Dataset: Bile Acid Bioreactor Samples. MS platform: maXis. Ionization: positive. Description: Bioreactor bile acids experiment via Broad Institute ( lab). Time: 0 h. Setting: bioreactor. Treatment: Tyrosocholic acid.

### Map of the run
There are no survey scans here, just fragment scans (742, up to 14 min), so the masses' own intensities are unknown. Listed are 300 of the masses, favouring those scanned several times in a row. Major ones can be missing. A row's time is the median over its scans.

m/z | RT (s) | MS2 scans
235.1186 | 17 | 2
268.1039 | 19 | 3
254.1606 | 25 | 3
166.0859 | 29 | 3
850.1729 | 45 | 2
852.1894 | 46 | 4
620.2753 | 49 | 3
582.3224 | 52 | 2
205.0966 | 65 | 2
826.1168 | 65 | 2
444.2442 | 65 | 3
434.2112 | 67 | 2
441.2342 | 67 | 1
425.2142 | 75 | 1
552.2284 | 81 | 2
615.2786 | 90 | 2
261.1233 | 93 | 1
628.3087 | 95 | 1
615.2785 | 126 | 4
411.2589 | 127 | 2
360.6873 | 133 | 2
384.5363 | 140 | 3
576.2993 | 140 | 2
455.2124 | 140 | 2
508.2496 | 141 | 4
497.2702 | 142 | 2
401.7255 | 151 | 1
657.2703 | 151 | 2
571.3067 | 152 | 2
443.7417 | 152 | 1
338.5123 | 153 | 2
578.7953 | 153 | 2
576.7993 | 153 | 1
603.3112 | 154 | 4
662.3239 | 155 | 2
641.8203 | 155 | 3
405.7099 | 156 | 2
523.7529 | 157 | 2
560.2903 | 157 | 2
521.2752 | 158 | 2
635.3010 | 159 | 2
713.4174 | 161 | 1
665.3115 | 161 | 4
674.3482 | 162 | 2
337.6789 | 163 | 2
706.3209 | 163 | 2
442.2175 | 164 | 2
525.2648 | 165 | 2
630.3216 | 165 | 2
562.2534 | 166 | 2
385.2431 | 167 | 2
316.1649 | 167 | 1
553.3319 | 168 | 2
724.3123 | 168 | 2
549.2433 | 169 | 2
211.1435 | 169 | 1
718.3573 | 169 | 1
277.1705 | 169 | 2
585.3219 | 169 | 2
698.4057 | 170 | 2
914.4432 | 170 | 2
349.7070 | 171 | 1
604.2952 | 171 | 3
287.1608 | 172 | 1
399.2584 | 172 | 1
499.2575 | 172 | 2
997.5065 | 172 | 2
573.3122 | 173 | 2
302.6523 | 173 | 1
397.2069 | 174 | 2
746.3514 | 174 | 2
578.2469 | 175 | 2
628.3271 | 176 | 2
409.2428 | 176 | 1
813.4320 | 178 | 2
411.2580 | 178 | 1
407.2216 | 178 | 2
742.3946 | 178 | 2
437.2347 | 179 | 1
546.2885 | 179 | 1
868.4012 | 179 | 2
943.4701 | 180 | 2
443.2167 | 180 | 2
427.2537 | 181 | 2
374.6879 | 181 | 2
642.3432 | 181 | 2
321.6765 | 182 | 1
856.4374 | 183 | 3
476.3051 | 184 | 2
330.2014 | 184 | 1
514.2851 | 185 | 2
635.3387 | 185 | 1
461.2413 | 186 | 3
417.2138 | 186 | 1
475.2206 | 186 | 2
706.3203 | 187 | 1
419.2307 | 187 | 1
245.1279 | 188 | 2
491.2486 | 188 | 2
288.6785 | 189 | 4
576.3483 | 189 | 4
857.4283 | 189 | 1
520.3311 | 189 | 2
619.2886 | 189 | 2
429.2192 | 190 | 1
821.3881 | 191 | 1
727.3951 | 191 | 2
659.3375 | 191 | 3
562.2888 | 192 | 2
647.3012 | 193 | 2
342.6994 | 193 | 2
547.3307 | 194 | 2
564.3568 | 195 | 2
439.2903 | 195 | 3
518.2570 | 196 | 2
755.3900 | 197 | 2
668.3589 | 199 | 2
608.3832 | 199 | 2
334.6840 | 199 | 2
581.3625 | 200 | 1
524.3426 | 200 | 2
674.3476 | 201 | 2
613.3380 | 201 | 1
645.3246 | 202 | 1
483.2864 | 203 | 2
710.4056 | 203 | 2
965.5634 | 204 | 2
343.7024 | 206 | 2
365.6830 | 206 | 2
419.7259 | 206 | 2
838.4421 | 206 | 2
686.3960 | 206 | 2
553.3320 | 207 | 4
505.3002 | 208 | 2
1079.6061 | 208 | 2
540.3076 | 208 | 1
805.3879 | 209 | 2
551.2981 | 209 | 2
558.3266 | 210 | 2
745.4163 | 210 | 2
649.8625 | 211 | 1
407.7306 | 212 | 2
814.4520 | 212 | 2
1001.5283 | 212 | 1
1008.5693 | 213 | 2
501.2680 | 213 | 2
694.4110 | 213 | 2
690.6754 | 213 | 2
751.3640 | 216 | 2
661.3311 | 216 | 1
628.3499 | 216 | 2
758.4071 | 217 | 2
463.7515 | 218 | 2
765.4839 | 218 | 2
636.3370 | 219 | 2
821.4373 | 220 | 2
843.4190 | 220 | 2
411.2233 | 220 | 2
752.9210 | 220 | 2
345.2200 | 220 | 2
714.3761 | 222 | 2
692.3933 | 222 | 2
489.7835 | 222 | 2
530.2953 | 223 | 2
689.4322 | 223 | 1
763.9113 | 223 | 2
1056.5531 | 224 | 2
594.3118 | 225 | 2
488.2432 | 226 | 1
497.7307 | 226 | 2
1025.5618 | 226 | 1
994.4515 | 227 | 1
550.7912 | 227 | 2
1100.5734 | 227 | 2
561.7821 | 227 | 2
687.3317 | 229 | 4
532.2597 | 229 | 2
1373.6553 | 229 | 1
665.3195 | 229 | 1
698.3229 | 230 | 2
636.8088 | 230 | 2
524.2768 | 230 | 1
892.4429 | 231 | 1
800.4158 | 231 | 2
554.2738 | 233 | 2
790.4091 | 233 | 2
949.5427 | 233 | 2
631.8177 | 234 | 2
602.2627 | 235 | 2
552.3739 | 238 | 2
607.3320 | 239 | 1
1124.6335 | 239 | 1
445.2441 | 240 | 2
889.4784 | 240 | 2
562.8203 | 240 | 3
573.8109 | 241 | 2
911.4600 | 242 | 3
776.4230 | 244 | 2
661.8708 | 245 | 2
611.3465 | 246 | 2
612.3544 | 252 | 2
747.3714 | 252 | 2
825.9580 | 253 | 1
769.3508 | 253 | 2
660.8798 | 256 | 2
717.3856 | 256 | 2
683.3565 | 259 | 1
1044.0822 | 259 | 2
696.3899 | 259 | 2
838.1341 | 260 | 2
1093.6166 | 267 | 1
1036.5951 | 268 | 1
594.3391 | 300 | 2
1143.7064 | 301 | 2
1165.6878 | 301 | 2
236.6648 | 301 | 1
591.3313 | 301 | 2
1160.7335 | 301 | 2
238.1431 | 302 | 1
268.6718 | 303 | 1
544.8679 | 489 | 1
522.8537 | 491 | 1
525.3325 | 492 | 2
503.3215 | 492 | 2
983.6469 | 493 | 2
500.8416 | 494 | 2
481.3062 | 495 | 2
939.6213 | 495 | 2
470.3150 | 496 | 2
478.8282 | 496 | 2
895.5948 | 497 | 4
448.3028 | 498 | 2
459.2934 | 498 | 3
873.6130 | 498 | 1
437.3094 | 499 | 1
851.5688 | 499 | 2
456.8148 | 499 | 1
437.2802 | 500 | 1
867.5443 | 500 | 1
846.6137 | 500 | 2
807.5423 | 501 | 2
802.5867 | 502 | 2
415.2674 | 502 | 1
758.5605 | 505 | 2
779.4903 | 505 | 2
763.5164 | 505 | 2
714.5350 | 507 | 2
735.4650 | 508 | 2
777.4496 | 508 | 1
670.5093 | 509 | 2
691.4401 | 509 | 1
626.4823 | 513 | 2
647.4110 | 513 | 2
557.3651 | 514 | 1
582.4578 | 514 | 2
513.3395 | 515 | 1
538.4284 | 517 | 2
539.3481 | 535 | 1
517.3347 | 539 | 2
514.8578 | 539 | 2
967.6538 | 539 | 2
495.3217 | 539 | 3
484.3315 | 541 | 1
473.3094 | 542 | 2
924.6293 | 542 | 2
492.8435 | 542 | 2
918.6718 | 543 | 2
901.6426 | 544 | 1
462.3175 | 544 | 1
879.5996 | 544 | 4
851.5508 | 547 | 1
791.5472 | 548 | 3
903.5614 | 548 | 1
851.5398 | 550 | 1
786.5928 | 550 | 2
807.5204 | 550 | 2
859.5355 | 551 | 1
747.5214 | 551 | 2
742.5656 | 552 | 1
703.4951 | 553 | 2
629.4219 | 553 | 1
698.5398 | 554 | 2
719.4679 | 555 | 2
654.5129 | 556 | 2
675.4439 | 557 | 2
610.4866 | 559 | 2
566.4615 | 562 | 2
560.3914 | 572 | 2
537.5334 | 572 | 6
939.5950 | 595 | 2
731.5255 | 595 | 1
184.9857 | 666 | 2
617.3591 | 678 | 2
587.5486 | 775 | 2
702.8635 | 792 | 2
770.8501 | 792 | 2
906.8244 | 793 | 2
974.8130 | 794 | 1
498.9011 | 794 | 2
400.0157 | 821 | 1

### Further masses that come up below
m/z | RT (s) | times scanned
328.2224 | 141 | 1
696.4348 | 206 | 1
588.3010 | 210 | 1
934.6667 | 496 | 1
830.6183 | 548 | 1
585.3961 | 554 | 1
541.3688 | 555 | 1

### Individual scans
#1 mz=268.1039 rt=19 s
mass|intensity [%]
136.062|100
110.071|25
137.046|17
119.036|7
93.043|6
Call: [M+H]+ of C10H13N5O4, probably Adenosine, Nc1ncnc2c1ncn2C1OC(CO)C(O)C1O. Class: Purine nucleosides.
Peak assignments:
- 93.043 C5H5N2+
- 110.071 C5H8N3+
- 119.036 C5H3N4+
- 136.062 C5H6N5+ protonated adenine
- 137.046 C5H5N4O+
Candidates for C10H13N5O4 [M+H]+, with the chance of each:
- Adenosine, Nc1ncnc2c1ncn2C1OC(CO)C(O)C1O: 0.90
- other: 0.10

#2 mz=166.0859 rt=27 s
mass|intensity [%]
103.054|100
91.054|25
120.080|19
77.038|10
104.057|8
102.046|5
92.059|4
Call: C9H11NO2, [M+H]+: Phenylalanine or an isomer (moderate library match). NC(Cc1ccccc1)C(=O)O. Compound class: Organic acids and derivatives > Carboxylic acids and derivatives.
Peak assignments:
- 77.038 C6H5+
- 91.054 C7H7+
- 103.054 C8H7+
- 120.080 C8H10N+

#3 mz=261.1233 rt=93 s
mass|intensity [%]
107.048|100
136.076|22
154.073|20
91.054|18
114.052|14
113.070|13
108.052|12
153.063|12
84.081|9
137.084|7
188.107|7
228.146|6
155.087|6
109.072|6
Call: Formula C14H16N2O3, ion [M+H]+. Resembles cyclo(tyrosyl-prolyl) (O=C1C(Cc2ccc(O)cc2)N=C(O)C2CCCN12) but not peak for peak; possibly an isomer. (Organic acids and derivatives / Carboxylic acids and derivatives).
Peak assignments:
- 91.054 C7H7+
- 107.048 C7H7O+
- 113.070 C5H9N2O+
- 136.076 C8H10NO+
- 155.087 C12H11+
- 188.107 C12H14NO+

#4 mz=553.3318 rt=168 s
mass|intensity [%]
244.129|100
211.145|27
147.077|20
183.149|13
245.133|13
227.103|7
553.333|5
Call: Tentatively CC(C)CC(N)C(=O)N1CCCC1C(=O)NC(C(=O)N1CCCC1C(=O)NC(CCC(N)=O)C(=O)O)C(C)C or a related isomer (C26H44N6O7, [M+H]+).
Peak assignments:
- 147.077 C5H11N2O3+
- 183.149 C10H19N2O+
- 211.145 C11H19N2O2+
- 244.129 C10H18N3O4+
- 553.333 C26H45N6O7+ precursor

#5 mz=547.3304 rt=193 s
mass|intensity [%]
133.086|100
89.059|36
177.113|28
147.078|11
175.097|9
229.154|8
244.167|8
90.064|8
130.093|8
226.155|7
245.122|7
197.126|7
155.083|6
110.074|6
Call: [M+H]+ of C24H50O13, probably dodecaethylene glycol, OCCOCCOCCOCCOCCOCCOCCOCCOCCOCCOCCOCCO. Class: Organooxygen compounds.
Peak assignments:
- 89.059 C4H9O2+ from *CCOCCO
- 133.086 C6H13O3+ from *CCOCCOCCO
- 175.097 C8H15O4+
- 177.113 C8H17O4+ from *CCOCCOCCOCCO
Candidates for C24H50O13 [M+H]+, with the chance of each:
- dodecaethylene glycol, OCCOCCOCCOCCOCCOCCOCCOCCOCCOCCOCCOCCO: 0.83
- OCCOCCOCCOCCOCCOCCCCOCCOCCOCCOCCOCCOO: 0.03
- other: 0.14

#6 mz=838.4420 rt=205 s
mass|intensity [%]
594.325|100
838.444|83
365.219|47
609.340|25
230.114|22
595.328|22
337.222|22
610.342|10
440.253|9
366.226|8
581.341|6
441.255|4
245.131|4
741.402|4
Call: Tentatively CCC(C)C(NC(=O)C1CCCN1C(=O)CNC(=O)C1CCCN1C(=O)C(Cc1ccccc1)NC(=O)C1CCCN1)C(=O)N1CCCC1C(=O)NC(CC(N)=O)C(=O)O or a related isomer (C41H59N9O10, [M+H]+). Class: Peptidomimetics.

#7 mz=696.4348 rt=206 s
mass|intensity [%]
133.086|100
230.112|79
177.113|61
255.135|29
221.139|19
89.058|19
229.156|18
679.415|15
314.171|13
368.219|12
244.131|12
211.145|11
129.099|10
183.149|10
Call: [M+NH4]+ of C30H62O16; best candidate, uncertain: HO-PEG15-OH, OCCOCCOCCOCCOCCOCCOCCOCCOCCOCCOCCOCCOCCOCCOCCO. Class: Organooxygen compounds.
Peak assignments:
- 89.058 C4H9O2+
- 133.086 C6H13O3+
- 177.113 C8H17O4+
- 221.139 C10H21O5+
- 229.156 C16H21O+
- 255.135 C17H19O2+
- 679.415 C30H63O16+
Candidates for C30H62O16 [M+NH4]+, with the chance of each:
- HO-PEG15-OH, OCCOCCOCCOCCOCCOCCOCCOCCOCCOCCOCCOCCOCCOCCOCCO: 0.68
- other: 0.32

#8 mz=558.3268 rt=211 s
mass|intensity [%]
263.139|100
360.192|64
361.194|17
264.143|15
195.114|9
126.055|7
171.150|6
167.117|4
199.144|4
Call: Likely CC(C)C(N)C(=O)NC(C(=O)N1CCCC1C(=O)N1CCCC1C(=O)NC(Cc1ccccc1)C(=O)O)C(C)C or a close isomer (C29H43N5O6, [M+H]+). Class: Polypeptides.
Peak assignments:
- 126.055 C6H8NO2+
- 167.117 C9H15N2O+
- 171.150 C9H19N2O+
- 195.114 C10H15N2O2+
- 199.144 C10H19N2O2+
- 263.139 C14H19N2O3+
- 360.192 C19H26N3O4+

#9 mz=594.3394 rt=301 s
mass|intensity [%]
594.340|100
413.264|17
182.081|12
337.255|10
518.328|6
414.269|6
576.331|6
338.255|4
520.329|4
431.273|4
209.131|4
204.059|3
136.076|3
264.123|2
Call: C33H49NO7, [M+Na]+: Tyr-CA or an isomer (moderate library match). c1cc(CC(NC(=O)CCC(C)C2CCC3C4C(O)CC5CC(O)CCC5(C)C4CC(O)C23C)C(=O)O)ccc1O.
Peak assignments:
- 136.076 C8H10NO+
- 182.081 C9H12NO3+
- 338.255 C16H36NO6+
- 576.331 C33H47NNaO6+
- 594.340 C33H49NNaO7+ precursor

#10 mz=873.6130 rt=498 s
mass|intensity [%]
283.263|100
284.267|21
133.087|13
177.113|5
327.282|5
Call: Tentatively CCCCCCCCCCCCCCCC(=O)OCCOCCOCCOCCOCCOCCOCCOCCOCCOCCOCCOCCOCCOCCO or a related isomer (C44H88O16, [M+H]+).
Peak assignments:
- 133.087 C6H13O3+
- 177.113 C8H17O4+
- 283.263 C18H35O2+

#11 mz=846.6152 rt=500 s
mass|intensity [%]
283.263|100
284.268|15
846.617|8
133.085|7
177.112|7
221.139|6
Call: Likely CCCCCCCCCCCCCCCC(=O)OCCOCCOCCOCCOCCOCCOCCOCCOCCOCCOCCOCCOCCO or a close isomer (C42H84O15, [M+NH4]+).
Peak assignments:
- 133.085 C6H13O3+
- 177.112 C8H17O4+
- 221.139 C10H21O5+
- 283.263 C18H35O2+
- 846.617 C42H88NO15+ precursor

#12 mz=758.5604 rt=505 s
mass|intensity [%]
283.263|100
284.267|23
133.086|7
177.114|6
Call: Likely CCCCCCCCCCCCCCCC(=O)OCCOCCOCCOCCOCCOCCOCCOCCOCCOCCOCCO or a close isomer (C38H76O13, [M+NH4]+). Class: Fatty Acyls.
Peak assignments:
- 133.086 C6H13O3+
- 283.263 C18H35O2+

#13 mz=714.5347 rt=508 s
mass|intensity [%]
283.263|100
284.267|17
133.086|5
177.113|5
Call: Likely CCCCCCCCCCCCCCCC(=O)OCCOCCOCCOCCOCCOCCOCCOCCOCCOCCO or a close isomer (C36H72O12, [M+NH4]+). Class: Fatty Acyls.
Peak assignments:
- 133.086 C6H13O3+
- 177.113 C8H17O4+
- 283.263 C18H35O2+

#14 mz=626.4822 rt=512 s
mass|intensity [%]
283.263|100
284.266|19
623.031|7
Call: Tentatively CCCCCCCCCCCCCCCC(=O)OCCOCCOCCOCCOCCOCCOCCOCCO or a related isomer (C32H64O10, [M+NH4]+). Class: Fatty Acyls.
Peak assignments:
- 283.263 C18H35O2+

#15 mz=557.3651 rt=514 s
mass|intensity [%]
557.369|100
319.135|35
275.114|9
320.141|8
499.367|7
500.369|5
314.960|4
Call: Likely CCCCCCCCCCCCCCCC(=O)OCCOCCOCCOCCOCCOCC(=O)O or a close isomer (C28H54O9, [M+Na]+). Class: Carboxylic acids and derivatives.
Peak assignments:
- 275.114 C12H19O7+
- 499.367 C28H51O7+
- 557.369 C28H54NaO9+ precursor

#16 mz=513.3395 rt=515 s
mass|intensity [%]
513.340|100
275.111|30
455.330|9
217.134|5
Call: Likely CCCCCCCCCCCCCCCC(=O)OCCOCCOCCOCCOCC(=O)O or a close isomer (C26H50O8, [M+Na]+). This scan alone may not settle the call.
Peak assignments:
- 455.330 C24H48NaO6+
- 513.340 C26H50NaO8+ precursor

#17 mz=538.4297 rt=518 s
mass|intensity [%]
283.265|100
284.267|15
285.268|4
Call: Likely CCCCCCCCCCCCCCCC(=O)OCCOCCOCCOCCOCCOCCO or a close isomer (C28H56O8, [M+NH4]+). Class: Fatty Acyls.
Peak assignments:
- 283.265 C18H35O2+

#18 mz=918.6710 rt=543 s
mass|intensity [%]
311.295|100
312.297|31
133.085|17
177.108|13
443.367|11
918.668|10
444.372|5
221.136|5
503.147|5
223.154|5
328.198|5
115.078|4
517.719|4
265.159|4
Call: Tentatively CCCCCCCCCCCCCCCCCC(=O)OCCOCCOCCOCCOCCOCCOCCOCCOCCOCCOCCOCCOCCOCCO or a related isomer (C46H92O16, [M+NH4]+).
Peak assignments:
- 133.085 C6H13O3+
- 221.136 C10H21O5+
- 223.154 C10H23O5+
- 265.159 C19H21O+
- 311.295 C20H39O2+
- 328.198 C13H30NO8+
- 443.367 C33H47+
- 918.668 C46H96NO16+ precursor

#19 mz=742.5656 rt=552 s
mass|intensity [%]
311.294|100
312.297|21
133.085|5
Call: Tentatively CCCCCCCCCCCCCCCCCC(=O)OCCOCCOCCOCCOCCOCCOCCOCCOCCOCCO or a related isomer (C38H76O12, [M+NH4]+). Class: Fatty Acyls.
Peak assignments:
- 133.085 C6H13O3+
- 311.294 C20H39O2+

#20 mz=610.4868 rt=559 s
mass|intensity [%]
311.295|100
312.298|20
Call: Tentatively CCCCCCCCCCCCCCCCCC(=O)OCCOCCOCCOCCOCCOCCOCCO or a related isomer (C32H64O9, [M+NH4]+). Class: Fatty Acyls.
Peak assignments:
- 311.295 C20H39O2+

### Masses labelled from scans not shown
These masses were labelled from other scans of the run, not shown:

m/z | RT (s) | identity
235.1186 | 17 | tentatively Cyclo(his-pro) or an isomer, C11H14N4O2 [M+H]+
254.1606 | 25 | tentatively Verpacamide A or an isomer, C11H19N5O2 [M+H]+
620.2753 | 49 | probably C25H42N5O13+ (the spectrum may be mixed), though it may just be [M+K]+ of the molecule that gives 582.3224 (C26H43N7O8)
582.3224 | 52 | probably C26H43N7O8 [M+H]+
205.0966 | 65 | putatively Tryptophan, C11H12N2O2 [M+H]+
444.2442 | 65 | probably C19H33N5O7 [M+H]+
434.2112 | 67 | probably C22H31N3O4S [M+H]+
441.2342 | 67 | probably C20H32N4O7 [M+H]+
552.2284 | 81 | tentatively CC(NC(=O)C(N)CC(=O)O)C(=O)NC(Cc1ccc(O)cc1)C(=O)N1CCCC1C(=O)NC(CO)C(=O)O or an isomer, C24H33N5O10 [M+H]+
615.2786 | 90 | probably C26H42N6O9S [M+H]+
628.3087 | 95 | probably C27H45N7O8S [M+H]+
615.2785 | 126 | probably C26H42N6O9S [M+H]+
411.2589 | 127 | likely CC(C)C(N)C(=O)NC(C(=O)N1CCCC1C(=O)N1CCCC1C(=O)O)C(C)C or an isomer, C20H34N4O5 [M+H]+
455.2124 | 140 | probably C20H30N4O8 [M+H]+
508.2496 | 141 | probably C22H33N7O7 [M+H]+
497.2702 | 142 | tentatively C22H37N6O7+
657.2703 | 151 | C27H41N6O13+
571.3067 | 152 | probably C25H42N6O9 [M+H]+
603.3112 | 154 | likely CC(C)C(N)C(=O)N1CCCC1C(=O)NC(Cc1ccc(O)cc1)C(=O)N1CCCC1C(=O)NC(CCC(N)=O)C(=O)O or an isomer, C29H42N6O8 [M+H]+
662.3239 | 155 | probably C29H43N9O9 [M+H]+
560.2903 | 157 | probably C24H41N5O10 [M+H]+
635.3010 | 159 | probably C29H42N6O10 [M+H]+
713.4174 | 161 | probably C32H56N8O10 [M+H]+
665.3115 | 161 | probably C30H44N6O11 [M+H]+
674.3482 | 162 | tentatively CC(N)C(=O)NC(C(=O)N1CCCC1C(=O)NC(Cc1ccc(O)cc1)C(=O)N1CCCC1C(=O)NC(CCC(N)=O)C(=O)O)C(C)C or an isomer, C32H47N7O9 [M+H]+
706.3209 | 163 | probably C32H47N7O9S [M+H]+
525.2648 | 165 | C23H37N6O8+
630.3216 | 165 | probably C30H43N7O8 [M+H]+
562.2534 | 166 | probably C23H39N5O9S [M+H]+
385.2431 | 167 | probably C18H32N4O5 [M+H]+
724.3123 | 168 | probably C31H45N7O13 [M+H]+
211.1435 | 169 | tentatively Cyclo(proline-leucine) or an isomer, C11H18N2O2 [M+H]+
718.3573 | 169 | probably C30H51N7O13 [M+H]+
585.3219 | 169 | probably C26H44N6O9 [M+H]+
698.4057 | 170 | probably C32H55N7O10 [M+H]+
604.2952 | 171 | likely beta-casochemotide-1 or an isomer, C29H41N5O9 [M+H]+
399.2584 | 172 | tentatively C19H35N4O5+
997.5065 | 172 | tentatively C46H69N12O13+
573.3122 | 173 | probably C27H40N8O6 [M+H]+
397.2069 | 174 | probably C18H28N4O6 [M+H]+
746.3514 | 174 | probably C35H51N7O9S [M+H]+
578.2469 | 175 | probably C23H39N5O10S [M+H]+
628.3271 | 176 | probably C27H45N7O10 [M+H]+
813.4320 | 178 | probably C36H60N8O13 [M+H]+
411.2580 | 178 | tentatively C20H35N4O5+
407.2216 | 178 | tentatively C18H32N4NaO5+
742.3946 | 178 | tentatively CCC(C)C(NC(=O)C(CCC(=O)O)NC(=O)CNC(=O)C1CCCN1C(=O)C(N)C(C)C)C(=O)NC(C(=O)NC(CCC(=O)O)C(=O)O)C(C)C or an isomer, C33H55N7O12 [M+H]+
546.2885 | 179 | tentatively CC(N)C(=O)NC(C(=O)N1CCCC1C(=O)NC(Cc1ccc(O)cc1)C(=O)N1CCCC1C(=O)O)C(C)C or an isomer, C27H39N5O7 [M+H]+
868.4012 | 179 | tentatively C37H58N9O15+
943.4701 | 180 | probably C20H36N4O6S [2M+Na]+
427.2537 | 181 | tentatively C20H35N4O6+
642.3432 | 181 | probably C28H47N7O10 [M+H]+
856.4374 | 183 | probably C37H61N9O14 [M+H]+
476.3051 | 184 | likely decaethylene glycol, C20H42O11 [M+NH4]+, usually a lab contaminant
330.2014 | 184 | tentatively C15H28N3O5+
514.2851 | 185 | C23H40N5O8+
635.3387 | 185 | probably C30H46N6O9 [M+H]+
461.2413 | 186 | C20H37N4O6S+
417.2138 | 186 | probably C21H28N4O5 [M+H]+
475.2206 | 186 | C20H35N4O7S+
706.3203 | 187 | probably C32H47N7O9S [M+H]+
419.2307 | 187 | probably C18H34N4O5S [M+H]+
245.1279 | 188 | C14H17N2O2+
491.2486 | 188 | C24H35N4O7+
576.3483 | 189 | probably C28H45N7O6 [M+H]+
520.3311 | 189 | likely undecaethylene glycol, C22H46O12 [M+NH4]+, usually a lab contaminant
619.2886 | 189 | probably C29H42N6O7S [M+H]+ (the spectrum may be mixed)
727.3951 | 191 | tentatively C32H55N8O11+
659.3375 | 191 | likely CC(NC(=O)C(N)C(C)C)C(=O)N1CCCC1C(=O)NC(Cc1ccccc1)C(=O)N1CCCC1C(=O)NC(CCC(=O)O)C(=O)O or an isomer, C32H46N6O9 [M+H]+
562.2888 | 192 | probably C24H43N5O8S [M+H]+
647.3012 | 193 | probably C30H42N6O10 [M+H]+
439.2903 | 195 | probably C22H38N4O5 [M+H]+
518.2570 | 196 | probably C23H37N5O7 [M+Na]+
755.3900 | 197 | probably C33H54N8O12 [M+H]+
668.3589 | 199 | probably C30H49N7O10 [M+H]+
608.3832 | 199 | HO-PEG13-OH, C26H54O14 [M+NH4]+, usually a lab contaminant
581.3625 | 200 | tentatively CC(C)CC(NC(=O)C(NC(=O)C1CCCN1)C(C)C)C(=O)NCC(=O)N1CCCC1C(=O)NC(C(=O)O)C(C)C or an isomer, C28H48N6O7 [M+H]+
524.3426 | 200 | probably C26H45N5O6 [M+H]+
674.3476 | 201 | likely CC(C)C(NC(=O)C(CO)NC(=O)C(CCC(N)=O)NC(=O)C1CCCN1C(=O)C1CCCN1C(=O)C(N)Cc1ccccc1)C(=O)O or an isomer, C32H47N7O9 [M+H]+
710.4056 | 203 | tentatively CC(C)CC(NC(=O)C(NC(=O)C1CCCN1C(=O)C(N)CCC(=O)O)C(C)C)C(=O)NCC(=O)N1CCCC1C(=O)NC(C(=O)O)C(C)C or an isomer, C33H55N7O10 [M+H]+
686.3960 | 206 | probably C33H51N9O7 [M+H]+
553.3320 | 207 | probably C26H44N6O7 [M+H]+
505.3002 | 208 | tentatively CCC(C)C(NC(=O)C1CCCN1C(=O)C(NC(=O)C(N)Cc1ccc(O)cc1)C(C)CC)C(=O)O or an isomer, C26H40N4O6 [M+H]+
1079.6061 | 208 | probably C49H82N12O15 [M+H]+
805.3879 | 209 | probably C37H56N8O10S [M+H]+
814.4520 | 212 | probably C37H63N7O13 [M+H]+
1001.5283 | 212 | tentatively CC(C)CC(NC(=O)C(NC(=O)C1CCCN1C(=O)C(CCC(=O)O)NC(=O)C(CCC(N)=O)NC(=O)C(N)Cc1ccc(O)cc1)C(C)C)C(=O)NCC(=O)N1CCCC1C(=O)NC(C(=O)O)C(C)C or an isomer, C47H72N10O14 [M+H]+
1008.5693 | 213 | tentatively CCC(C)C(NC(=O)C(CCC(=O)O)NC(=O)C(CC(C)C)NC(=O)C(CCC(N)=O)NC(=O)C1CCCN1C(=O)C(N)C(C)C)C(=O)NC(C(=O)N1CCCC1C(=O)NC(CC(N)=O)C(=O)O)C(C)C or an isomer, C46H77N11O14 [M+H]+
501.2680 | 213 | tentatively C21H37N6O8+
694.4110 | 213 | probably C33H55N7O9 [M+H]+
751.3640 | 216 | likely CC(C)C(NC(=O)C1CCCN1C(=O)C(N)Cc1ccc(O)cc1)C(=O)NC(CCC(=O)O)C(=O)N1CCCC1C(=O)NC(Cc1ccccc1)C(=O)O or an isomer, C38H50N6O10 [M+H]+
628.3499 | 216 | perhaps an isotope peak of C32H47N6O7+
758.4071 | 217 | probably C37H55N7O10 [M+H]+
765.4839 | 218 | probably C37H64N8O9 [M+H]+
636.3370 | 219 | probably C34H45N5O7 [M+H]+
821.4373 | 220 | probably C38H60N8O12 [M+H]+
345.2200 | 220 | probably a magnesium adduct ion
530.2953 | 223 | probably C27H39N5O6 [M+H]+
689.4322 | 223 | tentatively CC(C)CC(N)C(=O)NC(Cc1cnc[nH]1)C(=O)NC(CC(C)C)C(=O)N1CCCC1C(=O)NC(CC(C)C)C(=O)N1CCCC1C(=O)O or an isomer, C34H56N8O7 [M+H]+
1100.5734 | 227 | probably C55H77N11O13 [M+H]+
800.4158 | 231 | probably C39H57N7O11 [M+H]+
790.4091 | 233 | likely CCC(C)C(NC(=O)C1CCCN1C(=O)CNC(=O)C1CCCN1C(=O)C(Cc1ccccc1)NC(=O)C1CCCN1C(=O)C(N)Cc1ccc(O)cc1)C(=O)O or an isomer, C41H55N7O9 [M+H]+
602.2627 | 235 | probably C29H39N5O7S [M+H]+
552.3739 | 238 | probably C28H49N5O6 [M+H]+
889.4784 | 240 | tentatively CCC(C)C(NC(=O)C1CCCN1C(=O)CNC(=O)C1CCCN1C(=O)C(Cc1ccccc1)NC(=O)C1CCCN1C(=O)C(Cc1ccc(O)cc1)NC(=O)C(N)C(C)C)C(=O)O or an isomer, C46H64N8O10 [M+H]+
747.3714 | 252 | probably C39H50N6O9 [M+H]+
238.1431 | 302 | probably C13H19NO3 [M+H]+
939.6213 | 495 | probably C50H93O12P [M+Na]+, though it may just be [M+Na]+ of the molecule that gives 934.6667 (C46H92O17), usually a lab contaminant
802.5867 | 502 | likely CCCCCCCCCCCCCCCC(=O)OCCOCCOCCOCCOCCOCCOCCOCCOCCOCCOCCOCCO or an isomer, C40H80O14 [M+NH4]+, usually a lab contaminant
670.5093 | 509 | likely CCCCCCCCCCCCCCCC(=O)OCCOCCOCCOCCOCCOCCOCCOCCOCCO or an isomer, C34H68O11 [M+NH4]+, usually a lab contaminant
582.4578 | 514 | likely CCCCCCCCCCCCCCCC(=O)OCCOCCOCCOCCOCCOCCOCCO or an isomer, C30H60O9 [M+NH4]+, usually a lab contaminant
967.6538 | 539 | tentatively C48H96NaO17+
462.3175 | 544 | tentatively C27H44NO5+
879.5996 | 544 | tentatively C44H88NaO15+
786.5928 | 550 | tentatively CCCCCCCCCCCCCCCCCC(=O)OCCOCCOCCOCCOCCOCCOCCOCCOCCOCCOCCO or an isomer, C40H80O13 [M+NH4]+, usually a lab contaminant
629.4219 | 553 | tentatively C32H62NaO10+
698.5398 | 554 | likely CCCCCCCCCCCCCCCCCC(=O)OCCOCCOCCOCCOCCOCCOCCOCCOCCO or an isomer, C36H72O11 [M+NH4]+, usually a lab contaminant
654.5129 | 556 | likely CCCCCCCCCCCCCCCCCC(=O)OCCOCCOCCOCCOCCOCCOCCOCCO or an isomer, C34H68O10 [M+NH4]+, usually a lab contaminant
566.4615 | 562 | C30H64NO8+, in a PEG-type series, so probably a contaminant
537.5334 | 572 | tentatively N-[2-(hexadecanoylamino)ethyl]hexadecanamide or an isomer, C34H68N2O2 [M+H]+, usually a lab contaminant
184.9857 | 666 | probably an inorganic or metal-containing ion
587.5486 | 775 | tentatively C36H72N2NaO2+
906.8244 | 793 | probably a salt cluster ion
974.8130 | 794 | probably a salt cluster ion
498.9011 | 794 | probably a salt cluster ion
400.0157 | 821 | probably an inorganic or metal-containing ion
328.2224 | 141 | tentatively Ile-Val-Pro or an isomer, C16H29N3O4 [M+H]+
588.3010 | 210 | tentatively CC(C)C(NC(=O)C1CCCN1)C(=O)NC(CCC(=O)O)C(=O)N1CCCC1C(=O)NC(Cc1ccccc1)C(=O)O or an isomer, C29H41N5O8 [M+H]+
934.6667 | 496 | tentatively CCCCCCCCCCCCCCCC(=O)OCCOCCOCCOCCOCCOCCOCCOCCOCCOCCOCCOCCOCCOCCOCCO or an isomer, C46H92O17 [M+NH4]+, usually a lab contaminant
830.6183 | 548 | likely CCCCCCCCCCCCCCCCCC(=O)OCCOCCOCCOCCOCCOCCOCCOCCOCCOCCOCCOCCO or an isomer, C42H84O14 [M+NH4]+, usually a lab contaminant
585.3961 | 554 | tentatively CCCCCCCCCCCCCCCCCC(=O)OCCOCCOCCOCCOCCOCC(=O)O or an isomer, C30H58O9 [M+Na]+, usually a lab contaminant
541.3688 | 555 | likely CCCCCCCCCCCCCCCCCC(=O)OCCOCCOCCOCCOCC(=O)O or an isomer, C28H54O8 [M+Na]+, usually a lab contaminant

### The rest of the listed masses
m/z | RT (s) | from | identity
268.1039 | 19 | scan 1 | likely Adenosine, C10H13N5O4 [M+H]+
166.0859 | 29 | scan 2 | tentatively Phenylalanine or an isomer, C9H11NO2 [M+H]+
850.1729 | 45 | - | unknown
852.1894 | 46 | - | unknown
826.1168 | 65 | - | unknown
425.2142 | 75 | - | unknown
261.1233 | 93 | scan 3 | tentatively cyclo(tyrosyl-prolyl) or an isomer, C14H16N2O3 [M+H]+
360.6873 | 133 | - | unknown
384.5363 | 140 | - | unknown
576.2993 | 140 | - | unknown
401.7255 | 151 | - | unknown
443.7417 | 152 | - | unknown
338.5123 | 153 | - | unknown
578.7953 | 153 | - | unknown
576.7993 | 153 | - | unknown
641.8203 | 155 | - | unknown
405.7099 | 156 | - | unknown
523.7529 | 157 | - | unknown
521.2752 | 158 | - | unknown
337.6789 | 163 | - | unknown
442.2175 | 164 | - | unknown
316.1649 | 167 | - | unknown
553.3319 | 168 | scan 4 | tentatively CC(C)CC(N)C(=O)N1CCCC1C(=O)NC(C(=O)N1CCCC1C(=O)NC(CCC(N)=O)C(=O)O)C(C)C or an isomer, C26H44N6O7 [M+H]+
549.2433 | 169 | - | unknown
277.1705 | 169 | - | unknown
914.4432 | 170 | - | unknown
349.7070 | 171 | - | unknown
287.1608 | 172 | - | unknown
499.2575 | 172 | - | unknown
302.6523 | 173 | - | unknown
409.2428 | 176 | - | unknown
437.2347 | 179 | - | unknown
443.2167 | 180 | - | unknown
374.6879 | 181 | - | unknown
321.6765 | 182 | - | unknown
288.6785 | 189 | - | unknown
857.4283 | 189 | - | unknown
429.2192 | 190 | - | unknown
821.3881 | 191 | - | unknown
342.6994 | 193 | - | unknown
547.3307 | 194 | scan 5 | likely dodecaethylene glycol, C24H50O13 [M+H]+, usually a lab contaminant
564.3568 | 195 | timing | probably [M+NH4]+ of the molecule that gives 547.3307 (likely dodecaethylene glycol), usually a lab contaminant
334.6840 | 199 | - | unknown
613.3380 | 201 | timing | probably [M+Na]+ of the molecule that gives 608.3832 (HO-PEG13-OH), usually a lab contaminant
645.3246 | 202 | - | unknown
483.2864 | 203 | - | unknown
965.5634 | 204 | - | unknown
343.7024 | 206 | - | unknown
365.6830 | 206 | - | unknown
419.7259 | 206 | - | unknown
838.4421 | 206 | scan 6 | tentatively CCC(C)C(NC(=O)C1CCCN1C(=O)CNC(=O)C1CCCN1C(=O)C(Cc1ccccc1)NC(=O)C1CCCN1)C(=O)N1CCCC1C(=O)NC(CC(N)=O)C(=O)O or an isomer, C41H59N9O10 [M+H]+
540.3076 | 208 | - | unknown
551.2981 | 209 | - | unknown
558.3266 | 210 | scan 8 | likely CC(C)C(N)C(=O)NC(C(=O)N1CCCC1C(=O)N1CCCC1C(=O)NC(Cc1ccccc1)C(=O)O)C(C)C or an isomer, C29H43N5O6 [M+H]+
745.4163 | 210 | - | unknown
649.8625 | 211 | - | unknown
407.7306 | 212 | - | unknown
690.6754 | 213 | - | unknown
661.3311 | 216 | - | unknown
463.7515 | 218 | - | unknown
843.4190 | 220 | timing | probably [M+Na]+ of the molecule that gives 821.4373 (C38H60N8O12)
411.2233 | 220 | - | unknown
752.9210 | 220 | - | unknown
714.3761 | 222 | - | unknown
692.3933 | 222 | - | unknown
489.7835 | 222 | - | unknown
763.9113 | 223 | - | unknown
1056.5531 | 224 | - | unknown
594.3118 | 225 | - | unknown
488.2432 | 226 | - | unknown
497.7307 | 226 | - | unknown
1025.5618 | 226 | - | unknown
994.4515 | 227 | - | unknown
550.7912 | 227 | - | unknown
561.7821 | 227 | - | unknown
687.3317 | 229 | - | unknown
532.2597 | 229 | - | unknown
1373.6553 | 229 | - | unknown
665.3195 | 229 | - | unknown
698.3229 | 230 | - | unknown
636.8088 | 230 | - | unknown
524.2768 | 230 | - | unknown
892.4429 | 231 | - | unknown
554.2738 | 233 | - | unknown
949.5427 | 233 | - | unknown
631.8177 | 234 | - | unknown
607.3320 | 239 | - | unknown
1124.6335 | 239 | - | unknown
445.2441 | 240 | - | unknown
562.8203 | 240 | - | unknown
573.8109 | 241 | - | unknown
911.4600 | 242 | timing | probably [M+Na]+ of the molecule that gives 889.4784 (C46H64N8O10)
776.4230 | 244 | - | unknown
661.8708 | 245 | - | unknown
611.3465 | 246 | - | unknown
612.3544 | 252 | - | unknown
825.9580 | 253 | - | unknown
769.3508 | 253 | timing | probably [M+Na]+ of the molecule that gives 747.3714 (C39H50N6O9)
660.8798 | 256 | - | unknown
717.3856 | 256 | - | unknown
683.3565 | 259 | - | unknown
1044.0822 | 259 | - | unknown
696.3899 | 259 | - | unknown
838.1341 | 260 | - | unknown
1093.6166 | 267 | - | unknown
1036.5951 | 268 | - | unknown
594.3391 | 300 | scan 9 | tentatively Tyr-CA or an isomer, C33H49NO7 [M+Na]+
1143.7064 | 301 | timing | probably [2M+H]+ of the molecule that gives 594.3391 (tentatively Tyr-CA or an isomer)
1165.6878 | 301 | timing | probably [2M+Na]+ of the molecule that gives 594.3391 (tentatively Tyr-CA or an isomer)
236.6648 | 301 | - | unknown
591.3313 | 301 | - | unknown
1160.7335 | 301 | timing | probably [2M+NH4]+ of the molecule that gives 594.3391 (tentatively Tyr-CA or an isomer)
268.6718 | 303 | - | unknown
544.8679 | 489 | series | probably an ethoxylated polymer, in a series with steps of C2H4O
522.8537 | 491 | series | probably an ethoxylated polymer, in a series with steps of C2H4O
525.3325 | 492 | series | probably an ethoxylated polymer, in a series with steps of C2H4O
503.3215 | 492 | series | probably an ethoxylated polymer, in a series with steps of C2H4O
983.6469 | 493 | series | probably an ethoxylated polymer, in a series with steps of C2H4O
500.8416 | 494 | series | probably an ethoxylated polymer, in a series with steps of C2H4O
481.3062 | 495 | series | probably an ethoxylated polymer, in a series with steps of C2H4O
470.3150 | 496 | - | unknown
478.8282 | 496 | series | probably an ethoxylated polymer, in a series with steps of C2H4O
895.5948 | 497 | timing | probably [M+Na]+ of the molecule that gives 873.6130 (C44H88O16), usually a lab contaminant
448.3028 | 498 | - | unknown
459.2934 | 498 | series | probably an ethoxylated polymer, in a series with steps of C2H4O
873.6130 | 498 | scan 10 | tentatively CCCCCCCCCCCCCCCC(=O)OCCOCCOCCOCCOCCOCCOCCOCCOCCOCCOCCOCCOCCOCCO or an isomer, C44H88O16 [M+H]+, usually a lab contaminant
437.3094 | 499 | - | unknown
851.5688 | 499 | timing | probably [M+Na]+ of the molecule that gives 846.6137 (C42H84O15), usually a lab contaminant
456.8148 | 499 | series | probably an ethoxylated polymer, in a series with steps of C2H4O
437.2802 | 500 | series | probably an ethoxylated polymer, in a series with steps of C2H4O
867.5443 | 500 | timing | probably [M+K]+ of the molecule that gives 846.6137 (C42H84O15), usually a lab contaminant
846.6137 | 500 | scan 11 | likely CCCCCCCCCCCCCCCC(=O)OCCOCCOCCOCCOCCOCCOCCOCCOCCOCCOCCOCCOCCO or an isomer, C42H84O15 [M+NH4]+, usually a lab contaminant
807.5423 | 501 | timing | probably [M+Na]+ of the molecule that gives 802.5867 (C40H80O14), usually a lab contaminant
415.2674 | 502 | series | probably an ethoxylated polymer, in a series with steps of C2H4O
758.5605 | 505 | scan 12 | likely CCCCCCCCCCCCCCCC(=O)OCCOCCOCCOCCOCCOCCOCCOCCOCCOCCOCCO or an isomer, C38H76O13 [M+NH4]+, usually a lab contaminant
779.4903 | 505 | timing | probably [M+K]+ of the molecule that gives 758.5605 (C38H76O13), usually a lab contaminant
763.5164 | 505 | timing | probably [M+Na]+ of the molecule that gives 758.5605 (C38H76O13), usually a lab contaminant
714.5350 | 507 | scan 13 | likely CCCCCCCCCCCCCCCC(=O)OCCOCCOCCOCCOCCOCCOCCOCCOCCOCCO or an isomer, C36H72O12 [M+NH4]+, usually a lab contaminant
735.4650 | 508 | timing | probably [M+K]+ of the molecule that gives 714.5350 (C36H72O12), usually a lab contaminant
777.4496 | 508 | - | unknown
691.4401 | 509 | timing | probably [M+K]+ of the molecule that gives 670.5093 (C34H68O11), usually a lab contaminant
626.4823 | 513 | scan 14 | tentatively CCCCCCCCCCCCCCCC(=O)OCCOCCOCCOCCOCCOCCOCCOCCO or an isomer, C32H64O10 [M+NH4]+, usually a lab contaminant
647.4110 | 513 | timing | probably [M+K]+ of the molecule that gives 626.4823 (C32H64O10), usually a lab contaminant
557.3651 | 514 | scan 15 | likely CCCCCCCCCCCCCCCC(=O)OCCOCCOCCOCCOCCOCC(=O)O or an isomer, C28H54O9 [M+Na]+, usually a lab contaminant
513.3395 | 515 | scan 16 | likely CCCCCCCCCCCCCCCC(=O)OCCOCCOCCOCCOCC(=O)O or an isomer, C26H50O8 [M+Na]+, usually a lab contaminant
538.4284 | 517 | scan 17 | likely CCCCCCCCCCCCCCCC(=O)OCCOCCOCCOCCOCCOCCO or an isomer, C28H56O8 [M+NH4]+, usually a lab contaminant
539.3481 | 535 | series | probably an ethoxylated polymer, in a series with steps of C2H4O
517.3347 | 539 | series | probably an ethoxylated polymer, in a series with steps of C2H4O
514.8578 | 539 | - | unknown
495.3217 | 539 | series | probably an ethoxylated polymer, in a series with steps of C2H4O
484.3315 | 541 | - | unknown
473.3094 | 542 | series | probably an ethoxylated polymer, in a series with steps of C2H4O
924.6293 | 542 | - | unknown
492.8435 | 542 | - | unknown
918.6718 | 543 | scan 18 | tentatively CCCCCCCCCCCCCCCCCC(=O)OCCOCCOCCOCCOCCOCCOCCOCCOCCOCCOCCOCCOCCOCCO or an isomer, C46H92O16 [M+NH4]+, usually a lab contaminant
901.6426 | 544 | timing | probably [M+H]+ of the molecule that gives 918.6718 (C46H92O16), usually a lab contaminant
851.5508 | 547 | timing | probably [M+K]+ of the molecule that gives 830.6183 (C42H84O14), usually a lab contaminant
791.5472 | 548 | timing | probably [M+Na]+ of the molecule that gives 786.5928 (C40H80O13), usually a lab contaminant
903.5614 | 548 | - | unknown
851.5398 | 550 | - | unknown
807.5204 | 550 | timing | probably [M+K]+ of the molecule that gives 786.5928 (C40H80O13), usually a lab contaminant
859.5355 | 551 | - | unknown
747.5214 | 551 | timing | probably [M+Na]+ of the molecule that gives 742.5656 (C38H76O12), usually a lab contaminant
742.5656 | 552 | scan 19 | tentatively CCCCCCCCCCCCCCCCCC(=O)OCCOCCOCCOCCOCCOCCOCCOCCOCCOCCO or an isomer, C38H76O12 [M+NH4]+, usually a lab contaminant
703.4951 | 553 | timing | probably [M+Na]+ of the molecule that gives 698.5398 (C36H72O11), usually a lab contaminant
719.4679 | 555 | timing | probably [M+K]+ of the molecule that gives 698.5398 (C36H72O11), usually a lab contaminant
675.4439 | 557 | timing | probably [M+K]+ of the molecule that gives 654.5129 (C34H68O10), usually a lab contaminant
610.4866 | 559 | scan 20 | tentatively CCCCCCCCCCCCCCCCCC(=O)OCCOCCOCCOCCOCCOCCOCCO or an isomer, C32H64O9 [M+NH4]+, usually a lab contaminant
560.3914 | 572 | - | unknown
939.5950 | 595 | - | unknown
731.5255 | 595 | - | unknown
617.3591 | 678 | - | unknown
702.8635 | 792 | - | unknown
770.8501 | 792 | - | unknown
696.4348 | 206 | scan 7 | tentatively HO-PEG15-OH, C30H62O16 [M+NH4]+, usually a lab contaminant

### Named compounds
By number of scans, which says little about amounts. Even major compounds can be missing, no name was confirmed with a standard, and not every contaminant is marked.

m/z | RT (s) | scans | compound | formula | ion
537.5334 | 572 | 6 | tentatively N-[2-(hexadecanoylamino)ethyl]hexadecanamide or an isomer, usually a lab contaminant | C34H68N2O2 | [M+H]+
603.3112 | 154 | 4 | likely CC(C)C(N)C(=O)N1CCCC1C(=O)NC(Cc1ccc(O)cc1)C(=O)N1CCCC1C(=O)NC(CCC(N)=O)C(=O)O or an isomer | C29H42N6O8 | [M+H]+
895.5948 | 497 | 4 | tentatively CCCCCCCCCCCCCCCC(=O)OCCOCCOCCOCCOCCOCCOCCOCCOCCOCCOCCOCCOCCOCCO or an isomer, usually a lab contaminant | C44H88O16 | probably [M+Na]+
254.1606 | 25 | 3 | tentatively Verpacamide A or an isomer | C11H19N5O2 | [M+H]+
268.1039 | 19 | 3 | likely Adenosine | C10H13N5O4 | [M+H]+
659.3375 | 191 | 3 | likely CC(NC(=O)C(N)C(C)C)C(=O)N1CCCC1C(=O)NC(Cc1ccccc1)C(=O)N1CCCC1C(=O)NC(CCC(=O)O)C(=O)O or an isomer | C32H46N6O9 | [M+H]+
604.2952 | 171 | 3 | likely beta-casochemotide-1 or an isomer | C29H41N5O9 | [M+H]+
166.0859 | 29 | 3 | tentatively Phenylalanine or an isomer | C9H11NO2 | [M+H]+
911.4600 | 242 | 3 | tentatively CCC(C)C(NC(=O)C1CCCN1C(=O)CNC(=O)C1CCCN1C(=O)C(Cc1ccccc1)NC(=O)C1CCCN1C(=O)C(Cc1ccc(O)cc1)NC(=O)C(N)C(C)C)C(=O)O or an isomer | C46H64N8O10 | probably [M+Na]+
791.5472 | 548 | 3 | tentatively CCCCCCCCCCCCCCCCCC(=O)OCCOCCOCCOCCOCCOCCOCCOCCOCCOCCOCCO or an isomer, usually a lab contaminant | C40H80O13 | probably [M+Na]+
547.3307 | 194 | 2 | likely dodecaethylene glycol, usually a lab contaminant | C24H50O13 | [M+H]+
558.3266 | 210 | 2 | likely CC(C)C(N)C(=O)NC(C(=O)N1CCCC1C(=O)N1CCCC1C(=O)NC(Cc1ccccc1)C(=O)O)C(C)C or an isomer | C29H43N5O6 | [M+H]+
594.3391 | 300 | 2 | tentatively Tyr-CA or an isomer | C33H49NO7 | [M+Na]+
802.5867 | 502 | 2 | likely CCCCCCCCCCCCCCCC(=O)OCCOCCOCCOCCOCCOCCOCCOCCOCCOCCOCCOCCO or an isomer, usually a lab contaminant | C40H80O14 | [M+NH4]+
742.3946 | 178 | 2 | tentatively CCC(C)C(NC(=O)C(CCC(=O)O)NC(=O)CNC(=O)C1CCCN1C(=O)C(N)C(C)C)C(=O)NC(C(=O)NC(CCC(=O)O)C(=O)O)C(C)C or an isomer | C33H55N7O12 | [M+H]+
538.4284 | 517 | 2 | likely CCCCCCCCCCCCCCCC(=O)OCCOCCOCCOCCOCCOCCO or an isomer, usually a lab contaminant | C28H56O8 | [M+NH4]+
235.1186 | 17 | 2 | tentatively Cyclo(his-pro) or an isomer | C11H14N4O2 | [M+H]+
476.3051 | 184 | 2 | likely decaethylene glycol, usually a lab contaminant | C20H42O11 | [M+NH4]+
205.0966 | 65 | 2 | putatively Tryptophan | C11H12N2O2 | [M+H]+
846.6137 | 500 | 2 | likely CCCCCCCCCCCCCCCC(=O)OCCOCCOCCOCCOCCOCCOCCOCCOCCOCCOCCOCCOCCO or an isomer, usually a lab contaminant | C42H84O15 | [M+NH4]+
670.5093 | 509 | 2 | likely CCCCCCCCCCCCCCCC(=O)OCCOCCOCCOCCOCCOCCOCCOCCOCCO or an isomer, usually a lab contaminant | C34H68O11 | [M+NH4]+
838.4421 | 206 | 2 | tentatively CCC(C)C(NC(=O)C1CCCN1C(=O)CNC(=O)C1CCCN1C(=O)C(Cc1ccccc1)NC(=O)C1CCCN1)C(=O)N1CCCC1C(=O)NC(CC(N)=O)C(=O)O or an isomer | C41H59N9O10 | [M+H]+
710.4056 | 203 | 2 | tentatively CC(C)CC(NC(=O)C(NC(=O)C1CCCN1C(=O)C(N)CCC(=O)O)C(C)C)C(=O)NCC(=O)N1CCCC1C(=O)NC(C(=O)O)C(C)C or an isomer | C33H55N7O10 | [M+H]+
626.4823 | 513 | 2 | tentatively CCCCCCCCCCCCCCCC(=O)OCCOCCOCCOCCOCCOCCOCCOCCO or an isomer, usually a lab contaminant | C32H64O10 | [M+NH4]+
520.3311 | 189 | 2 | likely undecaethylene glycol, usually a lab contaminant | C22H46O12 | [M+NH4]+
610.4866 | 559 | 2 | tentatively CCCCCCCCCCCCCCCCCC(=O)OCCOCCOCCOCCOCCOCCOCCO or an isomer, usually a lab contaminant | C32H64O9 | [M+NH4]+
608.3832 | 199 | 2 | HO-PEG13-OH, usually a lab contaminant | C26H54O14 | [M+NH4]+
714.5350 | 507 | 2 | likely CCCCCCCCCCCCCCCC(=O)OCCOCCOCCOCCOCCOCCOCCOCCOCCOCCO or an isomer, usually a lab contaminant | C36H72O12 | [M+NH4]+
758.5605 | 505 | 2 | likely CCCCCCCCCCCCCCCC(=O)OCCOCCOCCOCCOCCOCCOCCOCCOCCOCCOCCO or an isomer, usually a lab contaminant | C38H76O13 | [M+NH4]+
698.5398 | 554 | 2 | likely CCCCCCCCCCCCCCCCCC(=O)OCCOCCOCCOCCOCCOCCOCCOCCOCCO or an isomer, usually a lab contaminant | C36H72O11 | [M+NH4]+
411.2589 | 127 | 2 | likely CC(C)C(N)C(=O)NC(C(=O)N1CCCC1C(=O)N1CCCC1C(=O)O)C(C)C or an isomer | C20H34N4O5 | [M+H]+
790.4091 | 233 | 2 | likely CCC(C)C(NC(=O)C1CCCN1C(=O)CNC(=O)C1CCCN1C(=O)C(Cc1ccccc1)NC(=O)C1CCCN1C(=O)C(N)Cc1ccc(O)cc1)C(=O)O or an isomer | C41H55N7O9 | [M+H]+
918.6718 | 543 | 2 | tentatively CCCCCCCCCCCCCCCCCC(=O)OCCOCCOCCOCCOCCOCCOCCOCCOCCOCCOCCOCCOCCOCCO or an isomer, usually a lab contaminant | C46H92O16 | [M+NH4]+
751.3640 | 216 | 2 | likely CC(C)C(NC(=O)C1CCCN1C(=O)C(N)Cc1ccc(O)cc1)C(=O)NC(CCC(=O)O)C(=O)N1CCCC1C(=O)NC(Cc1ccccc1)C(=O)O or an isomer | C38H50N6O10 | [M+H]+
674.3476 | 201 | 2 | likely CC(C)C(NC(=O)C(CO)NC(=O)C(CCC(N)=O)NC(=O)C1CCCN1C(=O)C1CCCN1C(=O)C(N)Cc1ccccc1)C(=O)O or an isomer | C32H47N7O9 | [M+H]+
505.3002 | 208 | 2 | tentatively CCC(C)C(NC(=O)C1CCCN1C(=O)C(NC(=O)C(N)Cc1ccc(O)cc1)C(C)CC)C(=O)O or an isomer | C26H40N4O6 | [M+H]+
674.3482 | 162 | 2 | tentatively CC(N)C(=O)NC(C(=O)N1CCCC1C(=O)NC(Cc1ccc(O)cc1)C(=O)N1CCCC1C(=O)NC(CCC(N)=O)C(=O)O)C(C)C or an isomer | C32H47N7O9 | [M+H]+
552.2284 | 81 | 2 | tentatively CC(NC(=O)C(N)CC(=O)O)C(=O)NC(Cc1ccc(O)cc1)C(=O)N1CCCC1C(=O)NC(CO)C(=O)O or an isomer | C24H33N5O10 | [M+H]+
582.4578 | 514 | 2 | likely CCCCCCCCCCCCCCCC(=O)OCCOCCOCCOCCOCCOCCOCCO or an isomer, usually a lab contaminant | C30H60O9 | [M+NH4]+
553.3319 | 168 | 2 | tentatively CC(C)CC(N)C(=O)N1CCCC1C(=O)NC(C(=O)N1CCCC1C(=O)NC(CCC(N)=O)C(=O)O)C(C)C or an isomer | C26H44N6O7 | [M+H]+
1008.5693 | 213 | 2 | tentatively CCC(C)C(NC(=O)C(CCC(=O)O)NC(=O)C(CC(C)C)NC(=O)C(CCC(N)=O)NC(=O)C1CCCN1C(=O)C(N)C(C)C)C(=O)NC(C(=O)N1CCCC1C(=O)NC(CC(N)=O)C(=O)O)C(C)C or an isomer | C46H77N11O14 | [M+H]+
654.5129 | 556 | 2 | likely CCCCCCCCCCCCCCCCCC(=O)OCCOCCOCCOCCOCCOCCOCCOCCO or an isomer, usually a lab contaminant | C34H68O10 | [M+NH4]+
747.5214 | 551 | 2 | tentatively CCCCCCCCCCCCCCCCCC(=O)OCCOCCOCCOCCOCCOCCOCCOCCOCCOCCO or an isomer, usually a lab contaminant | C38H76O12 | probably [M+Na]+
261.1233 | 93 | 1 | tentatively cyclo(tyrosyl-prolyl) or an isomer | C14H16N2O3 | [M+H]+
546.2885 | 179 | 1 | tentatively CC(N)C(=O)NC(C(=O)N1CCCC1C(=O)NC(Cc1ccc(O)cc1)C(=O)N1CCCC1C(=O)O)C(C)C or an isomer | C27H39N5O7 | [M+H]+
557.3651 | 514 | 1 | likely CCCCCCCCCCCCCCCC(=O)OCCOCCOCCOCCOCCOCC(=O)O or an isomer, usually a lab contaminant | C28H54O9 | [M+Na]+
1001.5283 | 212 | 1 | tentatively CC(C)CC(NC(=O)C(NC(=O)C1CCCN1C(=O)C(CCC(=O)O)NC(=O)C(CCC(N)=O)NC(=O)C(N)Cc1ccc(O)cc1)C(C)C)C(=O)NCC(=O)N1CCCC1C(=O)NC(C(=O)O)C(C)C or an isomer | C47H72N10O14 | [M+H]+
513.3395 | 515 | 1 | likely CCCCCCCCCCCCCCCC(=O)OCCOCCOCCOCCOCC(=O)O or an isomer, usually a lab contaminant | C26H50O8 | [M+Na]+
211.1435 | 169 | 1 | tentatively Cyclo(proline-leucine) or an isomer | C11H18N2O2 | [M+H]+
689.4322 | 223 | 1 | tentatively CC(C)CC(N)C(=O)NC(Cc1cnc[nH]1)C(=O)NC(CC(C)C)C(=O)N1CCCC1C(=O)NC(CC(C)C)C(=O)N1CCCC1C(=O)O or an isomer | C34H56N8O7 | [M+H]+
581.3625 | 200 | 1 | tentatively CC(C)CC(NC(=O)C(NC(=O)C1CCCN1)C(C)C)C(=O)NCC(=O)N1CCCC1C(=O)NC(C(=O)O)C(C)C or an isomer | C28H48N6O7 | [M+H]+
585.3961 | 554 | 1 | tentatively CCCCCCCCCCCCCCCCCC(=O)OCCOCCOCCOCCOCCOCC(=O)O or an isomer, usually a lab contaminant | C30H58O9 | [M+Na]+
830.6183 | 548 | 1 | likely CCCCCCCCCCCCCCCCCC(=O)OCCOCCOCCOCCOCCOCCOCCOCCOCCOCCOCCOCCO or an isomer, usually a lab contaminant | C42H84O14 | [M+NH4]+
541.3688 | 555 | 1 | likely CCCCCCCCCCCCCCCCCC(=O)OCCOCCOCCOCCOCC(=O)O or an isomer, usually a lab contaminant | C28H54O8 | [M+Na]+
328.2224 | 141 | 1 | tentatively Ile-Val-Pro or an isomer | C16H29N3O4 | [M+H]+
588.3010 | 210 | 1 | tentatively CC(C)C(NC(=O)C1CCCN1)C(=O)NC(CCC(=O)O)C(=O)N1CCCC1C(=O)NC(Cc1ccccc1)C(=O)O or an isomer | C29H41N5O8 | [M+H]+
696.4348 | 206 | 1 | tentatively HO-PEG15-OH, usually a lab contaminant | C30H62O16 | [M+NH4]+
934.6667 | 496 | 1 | tentatively CCCCCCCCCCCCCCCC(=O)OCCOCCOCCOCCOCCOCCOCCOCCOCCOCCOCCOCCOCCOCCOCCO or an isomer, usually a lab contaminant | C46H92O17 | [M+NH4]+